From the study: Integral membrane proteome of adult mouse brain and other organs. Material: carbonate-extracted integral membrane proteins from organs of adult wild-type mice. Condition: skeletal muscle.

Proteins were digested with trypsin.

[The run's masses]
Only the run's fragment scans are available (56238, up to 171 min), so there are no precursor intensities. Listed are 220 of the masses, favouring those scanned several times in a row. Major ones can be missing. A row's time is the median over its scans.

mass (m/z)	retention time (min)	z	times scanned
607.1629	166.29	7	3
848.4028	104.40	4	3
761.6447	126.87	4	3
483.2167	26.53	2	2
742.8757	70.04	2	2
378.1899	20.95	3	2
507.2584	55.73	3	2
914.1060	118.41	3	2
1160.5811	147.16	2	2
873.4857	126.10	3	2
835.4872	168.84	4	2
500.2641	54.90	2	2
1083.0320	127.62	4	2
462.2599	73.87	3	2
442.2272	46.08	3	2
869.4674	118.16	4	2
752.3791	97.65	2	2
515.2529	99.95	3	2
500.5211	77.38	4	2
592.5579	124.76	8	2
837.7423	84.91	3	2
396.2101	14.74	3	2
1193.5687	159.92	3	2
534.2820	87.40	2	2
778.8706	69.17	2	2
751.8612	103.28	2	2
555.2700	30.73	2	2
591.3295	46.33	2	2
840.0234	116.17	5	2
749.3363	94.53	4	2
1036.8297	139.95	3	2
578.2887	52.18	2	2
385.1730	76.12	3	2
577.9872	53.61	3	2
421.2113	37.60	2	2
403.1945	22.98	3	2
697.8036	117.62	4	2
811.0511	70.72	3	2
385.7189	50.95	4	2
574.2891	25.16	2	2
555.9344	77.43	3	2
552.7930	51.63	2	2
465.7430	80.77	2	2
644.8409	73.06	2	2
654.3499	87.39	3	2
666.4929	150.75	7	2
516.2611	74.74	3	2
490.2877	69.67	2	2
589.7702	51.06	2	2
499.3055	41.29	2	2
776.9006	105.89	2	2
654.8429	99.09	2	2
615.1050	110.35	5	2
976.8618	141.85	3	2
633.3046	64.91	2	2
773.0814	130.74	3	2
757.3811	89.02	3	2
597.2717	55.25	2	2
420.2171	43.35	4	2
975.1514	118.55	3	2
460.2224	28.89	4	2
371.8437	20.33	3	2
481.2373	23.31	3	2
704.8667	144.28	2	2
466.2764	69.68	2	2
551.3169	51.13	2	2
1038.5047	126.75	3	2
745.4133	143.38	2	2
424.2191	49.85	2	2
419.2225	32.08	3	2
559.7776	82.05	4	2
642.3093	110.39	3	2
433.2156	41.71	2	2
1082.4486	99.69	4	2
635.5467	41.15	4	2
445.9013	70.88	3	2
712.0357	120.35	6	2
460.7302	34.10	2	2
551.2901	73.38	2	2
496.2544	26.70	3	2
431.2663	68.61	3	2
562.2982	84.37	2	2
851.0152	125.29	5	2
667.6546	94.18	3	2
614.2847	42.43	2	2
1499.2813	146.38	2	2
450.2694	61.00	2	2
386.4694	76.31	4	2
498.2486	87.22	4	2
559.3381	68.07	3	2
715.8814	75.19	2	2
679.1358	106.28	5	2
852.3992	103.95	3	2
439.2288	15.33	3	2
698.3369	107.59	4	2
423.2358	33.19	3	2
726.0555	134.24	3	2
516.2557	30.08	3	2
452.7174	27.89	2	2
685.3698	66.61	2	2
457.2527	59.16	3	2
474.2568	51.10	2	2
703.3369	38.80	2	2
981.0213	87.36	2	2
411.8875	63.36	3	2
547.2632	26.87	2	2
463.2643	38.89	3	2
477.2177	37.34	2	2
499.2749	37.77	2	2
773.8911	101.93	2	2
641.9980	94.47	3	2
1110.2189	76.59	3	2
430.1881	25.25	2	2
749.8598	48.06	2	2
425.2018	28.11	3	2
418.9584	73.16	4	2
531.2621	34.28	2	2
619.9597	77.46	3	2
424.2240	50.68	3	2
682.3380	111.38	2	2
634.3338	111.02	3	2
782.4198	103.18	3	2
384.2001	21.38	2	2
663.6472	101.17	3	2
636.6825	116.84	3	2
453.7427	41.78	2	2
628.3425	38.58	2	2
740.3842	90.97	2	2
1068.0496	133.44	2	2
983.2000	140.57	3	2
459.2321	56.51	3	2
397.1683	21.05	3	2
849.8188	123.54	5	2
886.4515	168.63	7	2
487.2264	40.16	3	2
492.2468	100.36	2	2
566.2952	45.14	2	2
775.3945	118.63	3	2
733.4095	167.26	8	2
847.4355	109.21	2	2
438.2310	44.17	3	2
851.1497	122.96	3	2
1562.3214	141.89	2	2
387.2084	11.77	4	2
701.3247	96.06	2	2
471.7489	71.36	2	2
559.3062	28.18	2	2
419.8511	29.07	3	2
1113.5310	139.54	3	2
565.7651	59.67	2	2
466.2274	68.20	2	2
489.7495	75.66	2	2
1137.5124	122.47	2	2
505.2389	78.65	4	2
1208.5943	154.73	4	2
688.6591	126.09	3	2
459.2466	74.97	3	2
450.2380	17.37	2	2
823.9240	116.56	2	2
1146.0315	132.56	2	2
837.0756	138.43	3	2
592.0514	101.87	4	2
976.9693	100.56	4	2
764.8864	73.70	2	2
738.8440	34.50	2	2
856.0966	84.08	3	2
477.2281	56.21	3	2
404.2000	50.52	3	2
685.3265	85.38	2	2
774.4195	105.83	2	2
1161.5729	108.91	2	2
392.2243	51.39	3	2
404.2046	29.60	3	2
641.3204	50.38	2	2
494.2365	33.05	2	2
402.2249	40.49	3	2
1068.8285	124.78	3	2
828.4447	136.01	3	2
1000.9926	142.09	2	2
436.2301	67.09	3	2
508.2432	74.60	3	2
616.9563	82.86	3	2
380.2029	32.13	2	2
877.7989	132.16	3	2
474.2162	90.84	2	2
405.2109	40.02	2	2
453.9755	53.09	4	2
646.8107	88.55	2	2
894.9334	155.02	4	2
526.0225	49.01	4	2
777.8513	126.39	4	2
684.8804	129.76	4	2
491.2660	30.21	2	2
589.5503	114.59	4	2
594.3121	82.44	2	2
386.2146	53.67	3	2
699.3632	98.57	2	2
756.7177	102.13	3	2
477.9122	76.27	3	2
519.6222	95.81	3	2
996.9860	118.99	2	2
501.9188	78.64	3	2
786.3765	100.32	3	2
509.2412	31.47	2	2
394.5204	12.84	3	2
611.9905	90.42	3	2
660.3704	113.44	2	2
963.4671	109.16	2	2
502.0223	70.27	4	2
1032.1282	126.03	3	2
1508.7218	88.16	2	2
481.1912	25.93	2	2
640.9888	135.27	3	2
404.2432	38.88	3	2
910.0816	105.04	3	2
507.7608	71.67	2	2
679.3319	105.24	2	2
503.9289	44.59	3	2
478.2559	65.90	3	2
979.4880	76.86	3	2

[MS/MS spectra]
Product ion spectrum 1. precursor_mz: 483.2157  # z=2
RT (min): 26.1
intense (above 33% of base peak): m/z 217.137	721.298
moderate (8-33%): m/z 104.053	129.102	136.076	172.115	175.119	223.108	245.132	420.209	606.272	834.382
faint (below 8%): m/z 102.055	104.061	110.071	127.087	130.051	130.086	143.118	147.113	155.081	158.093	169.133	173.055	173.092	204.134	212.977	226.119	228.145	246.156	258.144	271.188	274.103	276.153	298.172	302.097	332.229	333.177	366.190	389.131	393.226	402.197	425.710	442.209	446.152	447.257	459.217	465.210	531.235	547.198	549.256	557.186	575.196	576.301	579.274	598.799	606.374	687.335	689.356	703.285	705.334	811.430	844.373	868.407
Likeliest peptide: MIDGESGEK
Confidence: 99%
Peaks accounted for: 102.055 = imm E, 104.053 = imm M, 129.102 = y1-H2O, 130.086 = y1-NH3, 147.113 = y1, 173.055 = int. DG, 217.137 = a2, 245.132 = b2, 258.144 = y2-H2O, 274.103 = int. GES, 276.153 = y2, 302.097 = int. DGE, 333.177 = y3, 389.131 = int. DGES, 402.197 = y4-H2O, 420.209 = y4, 531.235 = y5-H2O, 549.256 = y5, 606.272 = y6, 703.285 = y7-H2O, 721.298 = y7, 834.382 = y8
Likely co-fragmented peptide: SYKAEYEEDKGK/3 at m/z 482.90, with 204.134 = y2, 332.229 = y3, 447.257 = y4, 576.301 = y5, 579.274 = b5, 868.407 = y7

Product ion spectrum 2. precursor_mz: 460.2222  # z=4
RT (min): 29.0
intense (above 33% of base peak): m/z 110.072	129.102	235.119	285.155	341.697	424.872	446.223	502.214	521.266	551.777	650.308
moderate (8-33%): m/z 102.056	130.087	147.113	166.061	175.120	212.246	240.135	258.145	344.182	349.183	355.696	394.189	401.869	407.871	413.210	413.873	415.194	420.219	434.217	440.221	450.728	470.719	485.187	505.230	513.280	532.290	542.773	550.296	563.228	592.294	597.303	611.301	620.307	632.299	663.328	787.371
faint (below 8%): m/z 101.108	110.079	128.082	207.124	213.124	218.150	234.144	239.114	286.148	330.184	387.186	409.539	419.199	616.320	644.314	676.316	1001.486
Likeliest peptide: KEEDPHTTLHETASSR
Confidence: 99%
Peaks accounted for: 101.108 = a1, 102.056 = imm E, 110.072 = imm H, 175.120 = y1, 207.124 = int. PH-CO, 235.119 = int. PH, 239.114 = int. HT, 240.135 = b2-H2O, 258.145 = b2, 349.183 = y3, 387.186 = b3, 394.189 = y7 2+, 413.873 = y11 3+, 420.219 = y4, 446.223 = y12 3+, 450.728 = y8 2+, 485.187 = b4-NH3, 502.214 = b4, 521.266 = y5, 542.773 = y10-H2O 2+, 550.296 = int. PHTTL, 551.777 = y10 2+, 611.301 = y11-H2O 2+, 620.307 = y11 2+, 632.299 = y6-H2O, 650.308 = y6, 787.371 = y7

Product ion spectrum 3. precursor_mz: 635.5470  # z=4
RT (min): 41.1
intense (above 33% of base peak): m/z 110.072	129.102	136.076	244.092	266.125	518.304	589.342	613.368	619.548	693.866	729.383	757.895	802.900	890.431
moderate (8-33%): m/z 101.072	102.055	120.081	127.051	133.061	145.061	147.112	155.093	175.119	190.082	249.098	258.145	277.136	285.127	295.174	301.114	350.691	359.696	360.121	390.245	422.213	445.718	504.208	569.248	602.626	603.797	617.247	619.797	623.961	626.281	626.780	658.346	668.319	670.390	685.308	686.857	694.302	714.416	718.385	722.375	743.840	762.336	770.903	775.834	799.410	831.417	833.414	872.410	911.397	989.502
Likeliest peptide: HQGVM(ox)VGM(ox)GQKDSYVGDEAQSKR
Confidence: 99%
Peaks accounted for: 101.072 = imm Q, 102.055 = imm E, 110.072 = imm H, 136.076 = imm Y, 175.119 = y1, 249.098 = b2-NH3, 266.125 = b2, 285.127 = b5 2+, 295.174 = y5 2+, 350.691 = y6-H2O 2+, 359.696 = y6 2+, 390.245 = y3, 422.213 = b4, 445.718 = y8 2+, 518.304 = y4, 569.248 = b5, 589.342 = y5, 619.548 = parent-CH4SO 4+, 619.797 = parent-CH4SO 4+ isotope, 668.319 = b6, 685.308 = b13-H2O 2+, 694.302 = b13 2+, 718.385 = y6, 775.834 = b14 2+, 833.414 = y7, 890.431 = y8, 911.397 = b17 2+, 989.502 = y9

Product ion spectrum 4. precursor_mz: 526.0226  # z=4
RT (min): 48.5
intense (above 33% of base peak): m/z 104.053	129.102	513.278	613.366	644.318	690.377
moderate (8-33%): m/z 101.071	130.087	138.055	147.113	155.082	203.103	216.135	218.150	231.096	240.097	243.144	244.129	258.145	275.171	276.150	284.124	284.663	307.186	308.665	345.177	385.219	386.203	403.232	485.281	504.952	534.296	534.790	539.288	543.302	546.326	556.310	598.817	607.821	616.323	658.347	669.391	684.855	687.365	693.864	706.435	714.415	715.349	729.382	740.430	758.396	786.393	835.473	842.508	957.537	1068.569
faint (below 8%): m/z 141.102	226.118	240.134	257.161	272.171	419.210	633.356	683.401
Likeliest peptide: IRDQMAATEQDKTPLQQK
Confidence: 99%
Peaks accounted for: 101.071 = imm Q, 104.053 = imm M, 129.102 = y1-H2O, 130.087 = y1-NH3, 147.113 = y1, 203.103 = int. TE-CO, 216.135 = int. DK-CO, 231.096 = int. TE, 244.129 = int. DK, 257.161 = y2-H2O, 258.145 = y2-NH3, 275.171 = y2, 307.186 = y5 2+, 345.177 = int. DKT, 385.219 = b3, 386.203 = y3-NH3, 403.232 = y3, 485.281 = a4, 513.278 = b4, 534.296 = y9-H2O 2+, 534.790 = y9-NH3 2+, 543.302 = y9 2+, 598.817 = y10-H2O 2+, 607.821 = y10 2+, 613.366 = y5, 616.323 = a5, 644.318 = b5, 658.347 = y11 2+, 684.855 = y12-H2O 2+, 687.365 = a6, 693.864 = y12 2+, 714.415 = y6, 715.349 = b6, 729.382 = y13 2+, 758.396 = a7, 786.393 = b7, 842.508 = y7, 957.537 = y8, 1068.569 = y9-NH3

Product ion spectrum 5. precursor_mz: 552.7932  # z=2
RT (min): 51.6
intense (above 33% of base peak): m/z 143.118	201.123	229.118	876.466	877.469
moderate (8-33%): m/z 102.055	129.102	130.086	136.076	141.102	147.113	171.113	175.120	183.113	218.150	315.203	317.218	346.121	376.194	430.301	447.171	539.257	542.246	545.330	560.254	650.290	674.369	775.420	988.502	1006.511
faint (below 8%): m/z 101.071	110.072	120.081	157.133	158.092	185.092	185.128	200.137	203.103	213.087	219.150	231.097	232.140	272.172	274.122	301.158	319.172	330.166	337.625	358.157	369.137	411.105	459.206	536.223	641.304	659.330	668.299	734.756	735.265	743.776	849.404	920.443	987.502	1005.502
Likeliest peptide: VETTEDLVAK
Confidence: 99%
Peaks accounted for: 102.055 = imm E, 129.102 = y1-H2O, 130.086 = y1-NH3, 143.118 = int. VA-CO, 147.113 = y1, 171.113 = int. VA, 185.092 = int. TT-H2O, 200.137 = y2-H2O, 201.123 = a2, 203.103 = int. TT, 213.087 = int. ET-H2O, 218.150 = y2, 229.118 = b2, 231.097 = int. ET, 317.218 = y3, 330.166 = b3, 430.301 = y4, 447.171 = int. TTED, 459.206 = int. TEDL, 542.246 = b5-H2O, 545.330 = y5, 560.254 = b5, 674.369 = y6, 775.420 = y7, 876.466 = y8, 987.502 = y9-H2O, 1005.502 = y9

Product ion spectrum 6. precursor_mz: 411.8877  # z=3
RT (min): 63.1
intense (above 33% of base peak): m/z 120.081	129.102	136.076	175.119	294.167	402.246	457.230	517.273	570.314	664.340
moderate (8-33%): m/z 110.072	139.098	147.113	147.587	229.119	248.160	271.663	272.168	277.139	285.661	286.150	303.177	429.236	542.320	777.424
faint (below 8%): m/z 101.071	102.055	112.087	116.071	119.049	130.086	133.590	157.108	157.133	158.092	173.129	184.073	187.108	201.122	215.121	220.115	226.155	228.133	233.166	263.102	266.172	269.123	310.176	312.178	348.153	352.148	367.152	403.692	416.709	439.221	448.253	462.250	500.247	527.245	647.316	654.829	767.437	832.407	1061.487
Likeliest peptide: RHYLFDVQR
Confidence: 99%
Peaks accounted for: 101.071 = imm Q, 110.072 = imm H, 112.087 = imm R-NH3, 120.081 = imm F, 136.076 = imm Y, 147.587 = b2 2+, 157.108 = y1-H2O, 158.092 = y1-NH3, 175.119 = y1, 220.115 = b3-H2O 2+, 228.133 = int. VQ, 229.119 = b3 2+, 263.102 = int. FD, 266.172 = a2, 277.139 = b2-NH3, 285.661 = b4 2+, 286.150 = y2-NH3, 294.167 = b2, 303.177 = y2, 402.246 = y3, 416.709 = b6 2+, 429.236 = a3, 439.221 = b3-H2O, 457.230 = b3, 500.247 = y4-NH3, 517.273 = y4, 542.320 = a4, 570.314 = b4, 647.316 = y5-NH3, 664.340 = y5, 777.424 = y6, 832.407 = b6

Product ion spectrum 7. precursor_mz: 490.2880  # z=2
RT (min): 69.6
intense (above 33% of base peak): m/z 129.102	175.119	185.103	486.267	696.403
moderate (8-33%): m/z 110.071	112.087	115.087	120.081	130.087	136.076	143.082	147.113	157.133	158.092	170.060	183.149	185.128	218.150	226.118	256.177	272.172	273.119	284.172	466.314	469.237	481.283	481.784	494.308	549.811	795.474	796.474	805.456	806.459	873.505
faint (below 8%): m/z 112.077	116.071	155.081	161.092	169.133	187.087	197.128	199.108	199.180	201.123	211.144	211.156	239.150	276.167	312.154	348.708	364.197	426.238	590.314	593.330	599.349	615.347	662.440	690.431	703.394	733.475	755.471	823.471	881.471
Likeliest peptide: (fo)-RVPIPVDR
Confidence: 90%
Peaks accounted for: 112.087 = imm R-NH3, 158.092 = y1-NH3, 169.133 = int. VP-CO, 175.119 = y1, 183.149 = int. PI-CO, 185.103 = b1, 197.128 = int. VP, 211.144 = int. PI, 256.177 = a2, 273.119 = y2-NH3, 284.172 = b2, 312.154 = int. PVD, 348.708 = y6 2+, 364.197 = b3-NH3, 466.314 = a4, 469.237 = y4-NH3, 481.283 = parent-H2O 2+, 486.267 = y4, 494.308 = b4, 599.349 = y5, 690.431 = b6, 696.403 = y6, 795.474 = y7, 796.474 = y7 isotope, 805.456 = b7

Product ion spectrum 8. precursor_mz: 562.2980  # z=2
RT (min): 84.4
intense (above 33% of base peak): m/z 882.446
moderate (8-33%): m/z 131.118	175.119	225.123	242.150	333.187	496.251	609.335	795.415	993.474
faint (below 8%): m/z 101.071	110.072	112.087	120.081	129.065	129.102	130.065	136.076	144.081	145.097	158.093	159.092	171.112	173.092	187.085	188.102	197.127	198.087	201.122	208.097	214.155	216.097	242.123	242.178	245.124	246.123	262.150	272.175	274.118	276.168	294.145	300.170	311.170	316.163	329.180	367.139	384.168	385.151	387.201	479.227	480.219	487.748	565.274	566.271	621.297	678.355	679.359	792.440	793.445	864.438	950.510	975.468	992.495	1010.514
Likeliest peptide: LQSWLYASR
Confidence: 99%
Peaks accounted for: 101.071 = imm Q, 112.087 = imm R-NH3, 136.076 = imm Y, 158.093 = y1-NH3, 159.092 = imm W, 175.119 = y1, 188.102 = int. QS-CO, 198.087 = int. QS-H2O, 214.155 = a2, 216.097 = int. QS, 225.123 = b2-NH3, 242.150 = b2, 245.124 = y2-NH3, 246.123 = int. SW-CO, 262.150 = y2, 272.175 = int. WL-CO, 274.118 = int. SW, 300.170 = int. WL, 311.170 = b3-H2O, 316.163 = y3-NH3, 329.180 = b3, 333.187 = y3, 387.201 = int. SWL, 479.227 = y4-NH3, 496.251 = y4, 609.335 = y5, 795.415 = y6, 864.438 = y7-H2O, 882.446 = y7, 992.495 = y8-H2O, 993.474 = y8-NH3, 1010.514 = y8

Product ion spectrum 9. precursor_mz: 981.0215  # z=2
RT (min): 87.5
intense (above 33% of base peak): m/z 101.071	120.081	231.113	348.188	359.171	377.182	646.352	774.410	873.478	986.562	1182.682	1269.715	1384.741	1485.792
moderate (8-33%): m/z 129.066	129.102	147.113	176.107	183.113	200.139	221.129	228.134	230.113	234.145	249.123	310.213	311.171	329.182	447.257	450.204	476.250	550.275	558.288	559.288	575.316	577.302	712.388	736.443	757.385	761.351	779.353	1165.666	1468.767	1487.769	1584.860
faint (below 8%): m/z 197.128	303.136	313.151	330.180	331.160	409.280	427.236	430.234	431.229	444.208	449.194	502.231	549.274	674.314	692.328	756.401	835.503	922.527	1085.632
Likeliest peptide: FTQVTDSPVLVQAQVNSK
Confidence: 99%
Peaks accounted for: 101.071 = imm Q, 120.081 = imm F, 129.102 = y1-H2O, 147.113 = y1, 197.128 = int. PV, 200.139 = int. QV-CO, 221.129 = a2, 228.134 = int. QV, 230.113 = int. TQ, 231.113 = b2-H2O, 234.145 = y2, 249.123 = b2, 310.213 = int. PVL, 311.171 = int. TQV-H2O, 329.182 = int. TQV, 330.180 = y3-H2O, 331.160 = y3-NH3, 348.188 = y3, 359.171 = b3-H2O, 377.182 = b3, 409.280 = int. PVLV, 444.208 = int. QVTD, 447.257 = y4, 476.250 = b4, 558.288 = y5-NH3, 559.288 = b5-H2O, 575.316 = y5, 577.302 = b5, 646.352 = y6, 674.314 = b6-H2O, 692.328 = b6, 756.401 = y7-H2O, 757.385 = y7-NH3, 761.351 = b7-H2O, 774.410 = y7, 779.353 = b7, 873.478 = y8, 986.562 = y9, 1085.632 = y10, 1165.666 = y11-NH3, 1182.682 = y11, 1269.715 = y12, 1384.741 = y13, 1468.767 = y14-NH3, 1485.792 = y14, 1584.860 = y15

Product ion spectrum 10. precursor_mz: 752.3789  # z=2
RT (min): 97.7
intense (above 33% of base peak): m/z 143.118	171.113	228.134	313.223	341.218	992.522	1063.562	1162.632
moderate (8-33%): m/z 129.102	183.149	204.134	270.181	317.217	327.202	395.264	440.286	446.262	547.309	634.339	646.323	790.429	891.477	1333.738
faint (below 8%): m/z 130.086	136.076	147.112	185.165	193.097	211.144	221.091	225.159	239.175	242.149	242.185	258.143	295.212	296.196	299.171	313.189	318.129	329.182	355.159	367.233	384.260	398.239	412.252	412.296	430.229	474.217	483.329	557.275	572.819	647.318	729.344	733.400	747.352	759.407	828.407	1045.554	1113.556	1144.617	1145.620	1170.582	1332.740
Likeliest peptide: GYLGPEQLPDC(pam)LK
Confidence: 40%
Peaks accounted for: 129.102 = y1-H2O, 130.086 = y1-NH3, 136.076 = imm Y, 147.112 = y1, 193.097 = a2, 221.091 = b2, 242.185 = y2-H2O, 557.275 = y9 2+, 646.323 = y5, 759.407 = y6, 1113.556 = y9, 1170.582 = y10

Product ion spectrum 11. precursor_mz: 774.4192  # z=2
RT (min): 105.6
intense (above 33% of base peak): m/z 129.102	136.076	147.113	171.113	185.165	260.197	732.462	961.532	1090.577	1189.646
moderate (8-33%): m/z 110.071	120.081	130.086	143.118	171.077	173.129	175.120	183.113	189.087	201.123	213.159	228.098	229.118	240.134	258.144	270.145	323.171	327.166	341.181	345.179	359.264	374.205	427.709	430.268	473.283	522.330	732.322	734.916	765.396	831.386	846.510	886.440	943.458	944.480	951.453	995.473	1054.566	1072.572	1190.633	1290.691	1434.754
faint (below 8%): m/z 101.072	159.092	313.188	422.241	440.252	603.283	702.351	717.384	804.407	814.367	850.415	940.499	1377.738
Likeliest peptide: IGSTVEDNPLYVLK
Confidence: 99%
Peaks accounted for: 129.102 = y1-H2O, 130.086 = y1-NH3, 136.076 = imm Y, 143.118 = a2, 147.113 = y1, 171.077 = int. ST-H2O, 171.113 = b2, 173.129 = int. TV-CO, 183.113 = int. TV-H2O, 185.165 = int. VL-CO, 189.087 = int. ST, 201.123 = int. TV, 213.159 = int. VL, 229.118 = int. VE, 240.134 = b3-H2O, 258.144 = b3, 260.197 = y2, 341.181 = b4-H2O, 345.179 = int. GSTV, 359.264 = y3, 374.205 = int. PLY, 440.252 = b5-H2O, 522.330 = y4, 732.462 = y6, 846.510 = y7, 961.532 = y8, 1072.572 = y9-H2O, 1090.577 = y9, 1189.646 = y10, 1290.691 = y11, 1377.738 = y12, 1434.754 = y13

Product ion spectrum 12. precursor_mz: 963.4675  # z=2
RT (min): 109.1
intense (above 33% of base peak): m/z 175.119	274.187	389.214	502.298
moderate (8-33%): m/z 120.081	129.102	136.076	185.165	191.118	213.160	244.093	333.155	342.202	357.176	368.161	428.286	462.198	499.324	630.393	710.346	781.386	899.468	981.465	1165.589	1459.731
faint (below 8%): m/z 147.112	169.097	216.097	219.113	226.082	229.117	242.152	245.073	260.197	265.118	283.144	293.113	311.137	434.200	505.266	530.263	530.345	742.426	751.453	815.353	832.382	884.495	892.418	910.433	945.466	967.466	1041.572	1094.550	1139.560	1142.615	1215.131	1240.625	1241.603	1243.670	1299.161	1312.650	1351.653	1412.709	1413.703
Likeliest peptide: AFNELGEALAEC(triox)KLDVR
Confidence: 90%
Peaks accounted for: 120.081 = imm F, 175.119 = y1, 191.118 = a2, 216.097 = int. NE-CO, 219.113 = b2, 226.082 = int. NE-H2O, 229.117 = int. LD, 244.093 = int. NE, 274.187 = y2, 333.155 = b3, 357.176 = int. NEL, 389.214 = y3, 434.200 = a4, 462.198 = b4, 502.298 = y4, 630.393 = y5, 781.386 = y6, 815.353 = b8-NH3, 832.382 = b8, 892.418 = y7-H2O, 910.433 = y7, 945.466 = b9, 981.465 = y8, 1094.550 = y9, 1165.589 = y10, 1351.653 = y12

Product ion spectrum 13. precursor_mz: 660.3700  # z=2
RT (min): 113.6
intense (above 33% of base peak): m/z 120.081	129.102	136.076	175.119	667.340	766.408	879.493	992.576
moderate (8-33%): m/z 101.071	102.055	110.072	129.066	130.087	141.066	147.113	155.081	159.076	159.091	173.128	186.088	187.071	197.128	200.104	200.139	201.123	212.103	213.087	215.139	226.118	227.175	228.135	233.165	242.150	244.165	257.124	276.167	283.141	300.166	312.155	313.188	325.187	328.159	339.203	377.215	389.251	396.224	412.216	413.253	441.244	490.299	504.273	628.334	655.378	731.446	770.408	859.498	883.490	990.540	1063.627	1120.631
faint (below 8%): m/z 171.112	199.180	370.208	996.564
Likeliest peptide: GAAGALLVYDITR
Confidence: 99%
Peaks accounted for: 101.071 = a2, 129.066 = b2, 136.076 = imm Y, 175.119 = y1, 197.128 = int. IT-H2O, 199.180 = int. LL-CO, 200.104 = b3, 215.139 = int. IT, 227.175 = int. LL, 242.150 = int. GAL, 257.124 = b4, 276.167 = y2, 300.166 = a5, 313.188 = int. AGAL, 328.159 = b5, 389.251 = y3, 413.253 = a6, 441.244 = b6, 504.273 = y4, 667.340 = y5, 766.408 = y6, 879.493 = y7, 992.576 = y8, 1063.627 = y9, 1120.631 = y10

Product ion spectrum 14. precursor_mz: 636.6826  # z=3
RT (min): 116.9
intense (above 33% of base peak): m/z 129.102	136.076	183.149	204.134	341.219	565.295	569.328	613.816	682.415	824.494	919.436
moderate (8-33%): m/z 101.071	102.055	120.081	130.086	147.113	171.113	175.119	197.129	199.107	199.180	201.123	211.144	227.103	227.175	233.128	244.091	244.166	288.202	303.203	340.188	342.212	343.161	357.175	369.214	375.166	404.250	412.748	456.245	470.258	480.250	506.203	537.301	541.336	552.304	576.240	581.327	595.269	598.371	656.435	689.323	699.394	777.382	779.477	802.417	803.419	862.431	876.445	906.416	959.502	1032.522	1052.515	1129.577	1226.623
Likeliest peptide: LLDQVIPPIGDDEVTVGK
Confidence: 99%
Peaks accounted for: 101.071 = imm Q, 102.055 = imm E, 129.102 = y1-H2O, 130.086 = y1-NH3, 147.113 = y1, 199.180 = a2, 204.134 = y2, 227.175 = b2, 303.203 = y3, 341.219 = int. QVI, 343.161 = int. DQV, 357.175 = int. LDQ, 404.250 = y4, 456.245 = int. LDQV, 470.258 = b4, 541.336 = a5, 552.304 = b5-NH3, 565.295 = y11 2+, 569.328 = b5, 595.269 = int. PPIGDD, 613.816 = y12 2+, 682.415 = b6, 919.436 = y9, 1032.522 = y10, 1129.577 = y11, 1226.623 = y12

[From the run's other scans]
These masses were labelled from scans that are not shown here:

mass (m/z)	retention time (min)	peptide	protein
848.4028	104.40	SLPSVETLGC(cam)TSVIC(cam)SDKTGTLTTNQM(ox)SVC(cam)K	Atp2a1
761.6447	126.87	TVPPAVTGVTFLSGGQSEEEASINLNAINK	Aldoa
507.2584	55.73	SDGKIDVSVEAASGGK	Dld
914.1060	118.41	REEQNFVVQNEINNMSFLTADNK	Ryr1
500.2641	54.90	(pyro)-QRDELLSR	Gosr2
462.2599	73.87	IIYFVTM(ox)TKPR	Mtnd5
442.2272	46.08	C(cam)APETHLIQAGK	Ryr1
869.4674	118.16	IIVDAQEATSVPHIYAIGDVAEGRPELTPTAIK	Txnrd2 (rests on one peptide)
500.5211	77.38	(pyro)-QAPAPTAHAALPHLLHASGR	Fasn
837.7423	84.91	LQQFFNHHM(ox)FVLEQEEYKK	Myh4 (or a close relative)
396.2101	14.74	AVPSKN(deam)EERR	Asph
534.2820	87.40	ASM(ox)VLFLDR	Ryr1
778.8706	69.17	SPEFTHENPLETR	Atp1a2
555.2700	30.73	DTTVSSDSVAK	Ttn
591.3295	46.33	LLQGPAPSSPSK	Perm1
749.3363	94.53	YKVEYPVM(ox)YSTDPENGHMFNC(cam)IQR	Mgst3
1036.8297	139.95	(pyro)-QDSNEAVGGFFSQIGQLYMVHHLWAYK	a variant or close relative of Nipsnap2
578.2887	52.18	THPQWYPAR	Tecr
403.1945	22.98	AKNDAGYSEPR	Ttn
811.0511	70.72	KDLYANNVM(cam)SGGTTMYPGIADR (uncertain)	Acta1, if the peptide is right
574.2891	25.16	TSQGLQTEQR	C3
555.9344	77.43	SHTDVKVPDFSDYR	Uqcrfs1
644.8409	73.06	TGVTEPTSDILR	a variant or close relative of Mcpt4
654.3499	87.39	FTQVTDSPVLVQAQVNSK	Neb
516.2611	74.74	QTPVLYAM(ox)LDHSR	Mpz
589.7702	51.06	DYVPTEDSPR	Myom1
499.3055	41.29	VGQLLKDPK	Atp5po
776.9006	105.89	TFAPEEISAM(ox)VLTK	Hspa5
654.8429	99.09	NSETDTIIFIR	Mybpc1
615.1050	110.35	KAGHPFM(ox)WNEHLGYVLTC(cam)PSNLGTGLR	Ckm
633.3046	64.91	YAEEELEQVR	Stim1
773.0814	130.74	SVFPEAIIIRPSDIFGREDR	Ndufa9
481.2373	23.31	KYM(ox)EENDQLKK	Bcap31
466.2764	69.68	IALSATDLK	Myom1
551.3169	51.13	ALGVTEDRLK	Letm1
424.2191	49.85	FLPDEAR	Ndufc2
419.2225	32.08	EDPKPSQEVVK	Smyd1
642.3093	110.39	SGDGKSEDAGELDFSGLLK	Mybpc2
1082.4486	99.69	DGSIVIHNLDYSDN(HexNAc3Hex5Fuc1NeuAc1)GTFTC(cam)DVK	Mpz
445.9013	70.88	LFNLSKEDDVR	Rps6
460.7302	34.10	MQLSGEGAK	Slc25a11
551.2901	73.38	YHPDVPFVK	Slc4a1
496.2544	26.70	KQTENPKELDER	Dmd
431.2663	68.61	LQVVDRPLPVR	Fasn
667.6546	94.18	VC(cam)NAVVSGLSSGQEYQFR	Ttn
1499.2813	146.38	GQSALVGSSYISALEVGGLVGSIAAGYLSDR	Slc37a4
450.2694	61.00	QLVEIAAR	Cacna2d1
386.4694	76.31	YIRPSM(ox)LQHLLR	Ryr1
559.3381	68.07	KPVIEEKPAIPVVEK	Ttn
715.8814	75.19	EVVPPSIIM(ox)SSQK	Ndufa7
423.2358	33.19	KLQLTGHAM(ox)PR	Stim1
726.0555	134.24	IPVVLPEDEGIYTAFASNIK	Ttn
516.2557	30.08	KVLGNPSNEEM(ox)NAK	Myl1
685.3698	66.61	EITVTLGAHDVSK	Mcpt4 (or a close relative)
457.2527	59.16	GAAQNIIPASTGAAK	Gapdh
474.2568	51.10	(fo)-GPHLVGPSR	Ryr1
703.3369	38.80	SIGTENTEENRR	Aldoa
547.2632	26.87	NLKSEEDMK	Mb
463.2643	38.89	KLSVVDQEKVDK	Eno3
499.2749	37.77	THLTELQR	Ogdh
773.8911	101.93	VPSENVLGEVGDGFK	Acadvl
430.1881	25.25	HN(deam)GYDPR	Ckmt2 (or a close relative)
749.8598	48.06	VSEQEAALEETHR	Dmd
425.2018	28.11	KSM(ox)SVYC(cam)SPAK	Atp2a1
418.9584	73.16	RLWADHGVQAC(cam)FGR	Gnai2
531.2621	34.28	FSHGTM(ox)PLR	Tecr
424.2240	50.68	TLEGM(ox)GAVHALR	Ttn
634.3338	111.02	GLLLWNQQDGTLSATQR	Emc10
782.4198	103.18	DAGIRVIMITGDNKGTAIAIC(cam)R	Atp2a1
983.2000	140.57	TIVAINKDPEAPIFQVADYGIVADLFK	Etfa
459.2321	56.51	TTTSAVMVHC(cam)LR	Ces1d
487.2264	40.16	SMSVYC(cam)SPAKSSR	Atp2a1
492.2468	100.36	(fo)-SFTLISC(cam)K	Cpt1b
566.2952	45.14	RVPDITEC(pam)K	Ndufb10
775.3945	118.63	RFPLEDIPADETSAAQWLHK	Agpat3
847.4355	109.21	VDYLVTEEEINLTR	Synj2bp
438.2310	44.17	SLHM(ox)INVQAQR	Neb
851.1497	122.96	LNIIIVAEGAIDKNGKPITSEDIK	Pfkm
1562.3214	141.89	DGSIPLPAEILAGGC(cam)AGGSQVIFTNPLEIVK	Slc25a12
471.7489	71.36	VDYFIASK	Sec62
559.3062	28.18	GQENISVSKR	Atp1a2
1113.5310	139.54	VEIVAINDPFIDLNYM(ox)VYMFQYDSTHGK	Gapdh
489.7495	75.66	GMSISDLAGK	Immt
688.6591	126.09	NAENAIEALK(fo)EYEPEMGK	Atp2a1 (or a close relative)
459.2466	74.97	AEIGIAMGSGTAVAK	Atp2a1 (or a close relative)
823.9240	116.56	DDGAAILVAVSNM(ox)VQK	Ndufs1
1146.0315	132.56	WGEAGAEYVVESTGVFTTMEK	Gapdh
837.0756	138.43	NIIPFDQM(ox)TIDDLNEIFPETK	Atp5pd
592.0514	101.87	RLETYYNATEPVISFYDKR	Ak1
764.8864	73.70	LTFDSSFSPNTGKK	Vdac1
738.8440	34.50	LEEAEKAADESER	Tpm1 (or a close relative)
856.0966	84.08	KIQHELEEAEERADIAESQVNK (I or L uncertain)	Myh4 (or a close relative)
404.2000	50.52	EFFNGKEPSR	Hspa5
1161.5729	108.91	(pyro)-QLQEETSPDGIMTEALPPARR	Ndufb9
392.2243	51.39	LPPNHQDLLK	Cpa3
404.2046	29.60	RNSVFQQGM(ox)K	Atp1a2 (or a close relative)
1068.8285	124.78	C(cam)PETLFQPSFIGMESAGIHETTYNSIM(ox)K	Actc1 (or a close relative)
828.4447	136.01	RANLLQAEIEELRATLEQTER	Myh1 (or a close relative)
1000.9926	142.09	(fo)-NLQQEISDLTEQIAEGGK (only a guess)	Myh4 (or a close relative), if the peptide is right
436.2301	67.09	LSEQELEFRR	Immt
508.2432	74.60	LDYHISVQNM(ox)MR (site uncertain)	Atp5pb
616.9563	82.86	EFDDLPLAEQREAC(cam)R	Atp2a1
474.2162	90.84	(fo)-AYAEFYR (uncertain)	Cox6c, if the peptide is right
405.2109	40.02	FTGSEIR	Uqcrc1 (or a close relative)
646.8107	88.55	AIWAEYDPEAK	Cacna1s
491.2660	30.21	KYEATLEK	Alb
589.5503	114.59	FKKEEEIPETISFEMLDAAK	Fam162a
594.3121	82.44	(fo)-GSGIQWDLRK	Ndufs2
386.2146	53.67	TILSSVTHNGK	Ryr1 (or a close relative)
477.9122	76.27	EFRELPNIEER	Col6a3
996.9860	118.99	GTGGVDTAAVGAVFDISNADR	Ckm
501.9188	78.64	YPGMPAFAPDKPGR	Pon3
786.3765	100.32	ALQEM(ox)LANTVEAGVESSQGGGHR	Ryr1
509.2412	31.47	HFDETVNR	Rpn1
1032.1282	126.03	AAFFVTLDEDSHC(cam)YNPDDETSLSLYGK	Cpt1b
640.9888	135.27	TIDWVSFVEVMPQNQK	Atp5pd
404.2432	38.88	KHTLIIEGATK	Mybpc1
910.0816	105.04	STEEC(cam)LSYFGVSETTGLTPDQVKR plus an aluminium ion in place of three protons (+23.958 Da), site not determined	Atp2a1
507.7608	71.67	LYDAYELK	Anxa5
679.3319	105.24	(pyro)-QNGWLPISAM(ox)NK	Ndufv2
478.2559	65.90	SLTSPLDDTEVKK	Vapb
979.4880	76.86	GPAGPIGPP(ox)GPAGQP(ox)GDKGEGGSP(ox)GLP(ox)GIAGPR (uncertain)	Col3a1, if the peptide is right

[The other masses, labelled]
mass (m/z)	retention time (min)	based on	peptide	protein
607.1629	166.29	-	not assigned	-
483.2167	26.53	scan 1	MIDGESGEK	Cacna2d1
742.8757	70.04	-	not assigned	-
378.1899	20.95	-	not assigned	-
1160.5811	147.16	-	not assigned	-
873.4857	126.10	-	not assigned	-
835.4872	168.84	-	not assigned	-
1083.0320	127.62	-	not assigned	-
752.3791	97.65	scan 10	GYLGPEQLPDC(pam)LK (only a guess)	Mdh2, if the peptide is right
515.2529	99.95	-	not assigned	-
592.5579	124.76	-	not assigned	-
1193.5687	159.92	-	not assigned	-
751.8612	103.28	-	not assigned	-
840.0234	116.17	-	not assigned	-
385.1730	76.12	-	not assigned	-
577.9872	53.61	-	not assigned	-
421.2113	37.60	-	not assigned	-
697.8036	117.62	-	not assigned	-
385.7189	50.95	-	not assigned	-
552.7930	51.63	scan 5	VETTEDLVAK	Etfb
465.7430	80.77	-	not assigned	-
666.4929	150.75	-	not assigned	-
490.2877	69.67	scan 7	(fo)-RVPIPVDR	Gpd2
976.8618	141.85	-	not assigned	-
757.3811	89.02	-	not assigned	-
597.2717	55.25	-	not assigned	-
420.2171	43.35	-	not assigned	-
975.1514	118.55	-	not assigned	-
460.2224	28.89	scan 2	KEEDPHTTLHETASSR	Plpp1
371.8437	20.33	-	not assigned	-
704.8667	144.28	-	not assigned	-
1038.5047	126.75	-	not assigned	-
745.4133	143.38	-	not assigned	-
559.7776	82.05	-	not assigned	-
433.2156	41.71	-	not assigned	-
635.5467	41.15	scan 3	HQGVM(ox)VGM(ox)GQKDSYVGDEAQSKR	Actb (or a close relative)
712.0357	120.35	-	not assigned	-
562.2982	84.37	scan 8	LQSWLYASR	Ndufa10
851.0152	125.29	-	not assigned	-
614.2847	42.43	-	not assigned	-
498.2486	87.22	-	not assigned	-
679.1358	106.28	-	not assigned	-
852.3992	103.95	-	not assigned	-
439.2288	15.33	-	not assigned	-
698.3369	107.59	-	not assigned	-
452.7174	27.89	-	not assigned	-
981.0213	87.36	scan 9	FTQVTDSPVLVQAQVNSK	Neb
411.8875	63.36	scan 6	RHYLFDVQR	Atp5pb
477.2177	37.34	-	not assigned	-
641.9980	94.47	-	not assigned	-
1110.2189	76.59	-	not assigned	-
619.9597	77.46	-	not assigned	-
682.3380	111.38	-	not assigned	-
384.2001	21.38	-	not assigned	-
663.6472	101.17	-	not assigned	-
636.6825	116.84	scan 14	LLDQVIPPIGDDEVTVGK	Cacna1s
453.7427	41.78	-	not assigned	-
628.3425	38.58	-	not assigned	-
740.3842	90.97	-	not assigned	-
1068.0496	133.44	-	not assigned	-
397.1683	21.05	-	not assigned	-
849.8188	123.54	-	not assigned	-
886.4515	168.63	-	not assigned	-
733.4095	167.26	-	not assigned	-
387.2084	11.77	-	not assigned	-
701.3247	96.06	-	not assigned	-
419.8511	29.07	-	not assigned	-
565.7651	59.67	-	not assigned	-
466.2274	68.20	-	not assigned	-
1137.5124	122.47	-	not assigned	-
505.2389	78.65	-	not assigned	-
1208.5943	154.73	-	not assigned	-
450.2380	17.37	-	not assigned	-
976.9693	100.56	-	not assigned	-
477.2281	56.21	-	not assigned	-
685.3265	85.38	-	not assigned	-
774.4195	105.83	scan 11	IGSTVEDNPLYVLK	Cpa3
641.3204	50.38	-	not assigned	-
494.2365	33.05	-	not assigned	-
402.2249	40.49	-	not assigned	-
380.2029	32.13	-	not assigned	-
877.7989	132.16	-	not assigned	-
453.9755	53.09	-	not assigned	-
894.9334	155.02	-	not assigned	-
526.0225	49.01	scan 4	IRDQMAATEQDKTPLQQK	Atp2a1
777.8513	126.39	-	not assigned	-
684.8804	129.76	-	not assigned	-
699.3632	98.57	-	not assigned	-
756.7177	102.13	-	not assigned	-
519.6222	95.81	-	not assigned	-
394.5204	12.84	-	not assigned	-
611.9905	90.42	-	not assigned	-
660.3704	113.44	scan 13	GAAGALLVYDITR	Rab2a (or a close relative)
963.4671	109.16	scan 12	AFNELGEALAEC(triox)KLDVR	Mybpc2
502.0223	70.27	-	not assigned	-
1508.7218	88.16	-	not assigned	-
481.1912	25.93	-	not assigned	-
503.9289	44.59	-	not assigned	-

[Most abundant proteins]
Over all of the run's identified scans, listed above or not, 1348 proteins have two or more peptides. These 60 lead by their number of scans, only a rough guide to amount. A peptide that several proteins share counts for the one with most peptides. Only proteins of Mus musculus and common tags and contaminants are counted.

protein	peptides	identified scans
Sarcoplasmic/endoplasmic reticulum calcium ATPase 1 (Atp2a1, Q8R429)	365	3334
Titin (Ttn, A2ASS6)	950	1103
Myosin-4 (Myh4, Q5SX39)	287	949
Ryanodine receptor 1 (Ryr1, E9PZQ0)	274	538
ADP/ATP translocase 1 (Slc25a4, P48962)	90	538
Nebulin (Neb, A0A571BF58)	398	510
Non-selective voltage-gated ion channel VDAC1 (Vdac1, Q60932)	51	313
Creatine kinase S-type, mitochondrial (Ckmt2, Q6P8J7)	49	239
Glyceraldehyde-3-phosphate dehydrogenase (Gapdh, P16858)	61	226
ATP synthase F(1) complex subunit alpha, mitochondrial (Atp5f1a, Q03265)	73	220
Actin, alpha cardiac muscle 1 (Actc1, P68033) (or a close relative)	27	202
ATP synthase F(1) complex catalytic subunit beta, mitochondrial (Atp5f1b, P56480)	48	198
Collagen alpha-3(VI) chain (Col6a3, E9PWQ3)	112	191
Cytochrome b-c1 complex subunit 1, mitochondrial (Uqcrc1, Q9CZ13)	39	188
Electrogenic aspartate/glutamate antiporter SLC25A12, mitochondrial (Slc25a12, Q8BH59)	62	184
Sodium/potassium-transporting ATPase subunit alpha-2 (Atp1a2, Q6PIE5)	76	175
Cytochrome b-c1 complex subunit 2, mitochondrial (Uqcrc2, Q9DB77)	51	170
NADH-ubiquinone oxidoreductase 75 kDa subunit, mitochondrial (Ndufs1, Q91VD9)	56	169
Solute carrier family 25 member 3 (Slc25a3, Q8VEM8)	39	166
Plectin (Plec, Q9QXS1)	152	165
MICOS complex subunit Mic60 (Immt, Q8CAQ8)	80	165
Alpha-actinin-3 (Actn3, O88990)	81	160
Actin, cytoplasmic 1 (Actb, P60710)	43	156
Myelin protein P0 (Mpz, P27573)	35	150
Voltage-dependent L-type calcium channel subunit alpha-1S (Cacna1s, Q02789)	74	149
Periaxin (Prx, O55103)	81	147
Glycerol-3-phosphate dehydrogenase, mitochondrial (Gpd2, Q64521)	64	145
Voltage-dependent calcium channel subunit alpha-2/delta-1 (Cacna2d1, O08532)	64	145
Fructose-bisphosphate aldolase A (Aldoa, P05064)	47	145
Glycogen phosphorylase, muscle form (Pygm, Q9WUB3)	77	141
Sarcalumenin (Srl, Q7TQ48)	48	140
Creatine kinase M-type (Ckm, P07310)	41	140
2-oxoglutarate dehydrogenase complex component E1 (Ogdh, Q60597)	73	131
Myosin-binding protein C, fast-type (Mybpc2, Q5XKE0)	78	129
Dystrophin (Dmd, P11531)	106	124
NADH dehydrogenase [ubiquinone] iron-sulfur protein 2, mitochondrial (Ndufs2, Q91WD5)	41	124
Carnitine O-palmitoyltransferase 1, muscle isoform (Cpt1b, Q924X2)	48	122
ATP-dependent 6-phosphofructokinase, muscle type (Pfkm, P47857)	51	121
Long-chain-fatty-acid--CoA ligase 1 (Acsl1, P41216)	51	115
Aconitate hydratase, mitochondrial (Aco2, Q99KI0)	51	110
ATP synthase peripheral stalk subunit b, mitochondrial (Atp5pb, Q9CQQ7)	36	108
NADH dehydrogenase [ubiquinone] flavoprotein 1, mitochondrial (Ndufv1, Q91YT0)	35	106
Myosin-1 (Myh1, Q5SX40)	55	103
Myomesin-1 (Myom1, Q62234)	74	102
Triadin (Trdn, E9Q9K5)	47	96
Beta-enolase (Eno3, P21550)	37	96
Pyruvate kinase PKM (Pkm, P52480)	46	92
Cytochrome c1, heme protein, mitochondrial (Cyc1, Q9D0M3)	27	89
Myomesin 2 (Myom2, Q14BI5)	69	87
Dysferlin (Dysf, Q9ESD7)	65	87
Calsequestrin-1 (Casq1, O09165)	37	87
NADH dehydrogenase [ubiquinone] 1 alpha subcomplex subunit 9, mitochondrial (Ndufa9, Q9DC69)	38	84
Trifunctional enzyme subunit alpha, mitochondrial (Hadha, Q8BMS1)	43	81
Protein-cysteine N-palmitoyltransferase HHAT-like protein (Hhatl, Q9D1G3)	29	79
Cytochrome c oxidase subunit 2 (Mtco2, P00405)	15	79
Laminin subunit alpha-2 (Lama2, Q60675)	67	76
Very long-chain specific acyl-CoA dehydrogenase, mitochondrial (Acadvl, P50544)	42	76
Collagen alpha-1(VI) chain (Col6a1, Q04857)	40	76
Electron transfer flavoprotein-ubiquinone oxidoreductase, mitochondrial (Etfdh, Q921G7)	41	74
Succinate dehydrogenase [ubiquinone] flavoprotein subunit, mitochondrial (Sdha, Q8K2B3)	41	73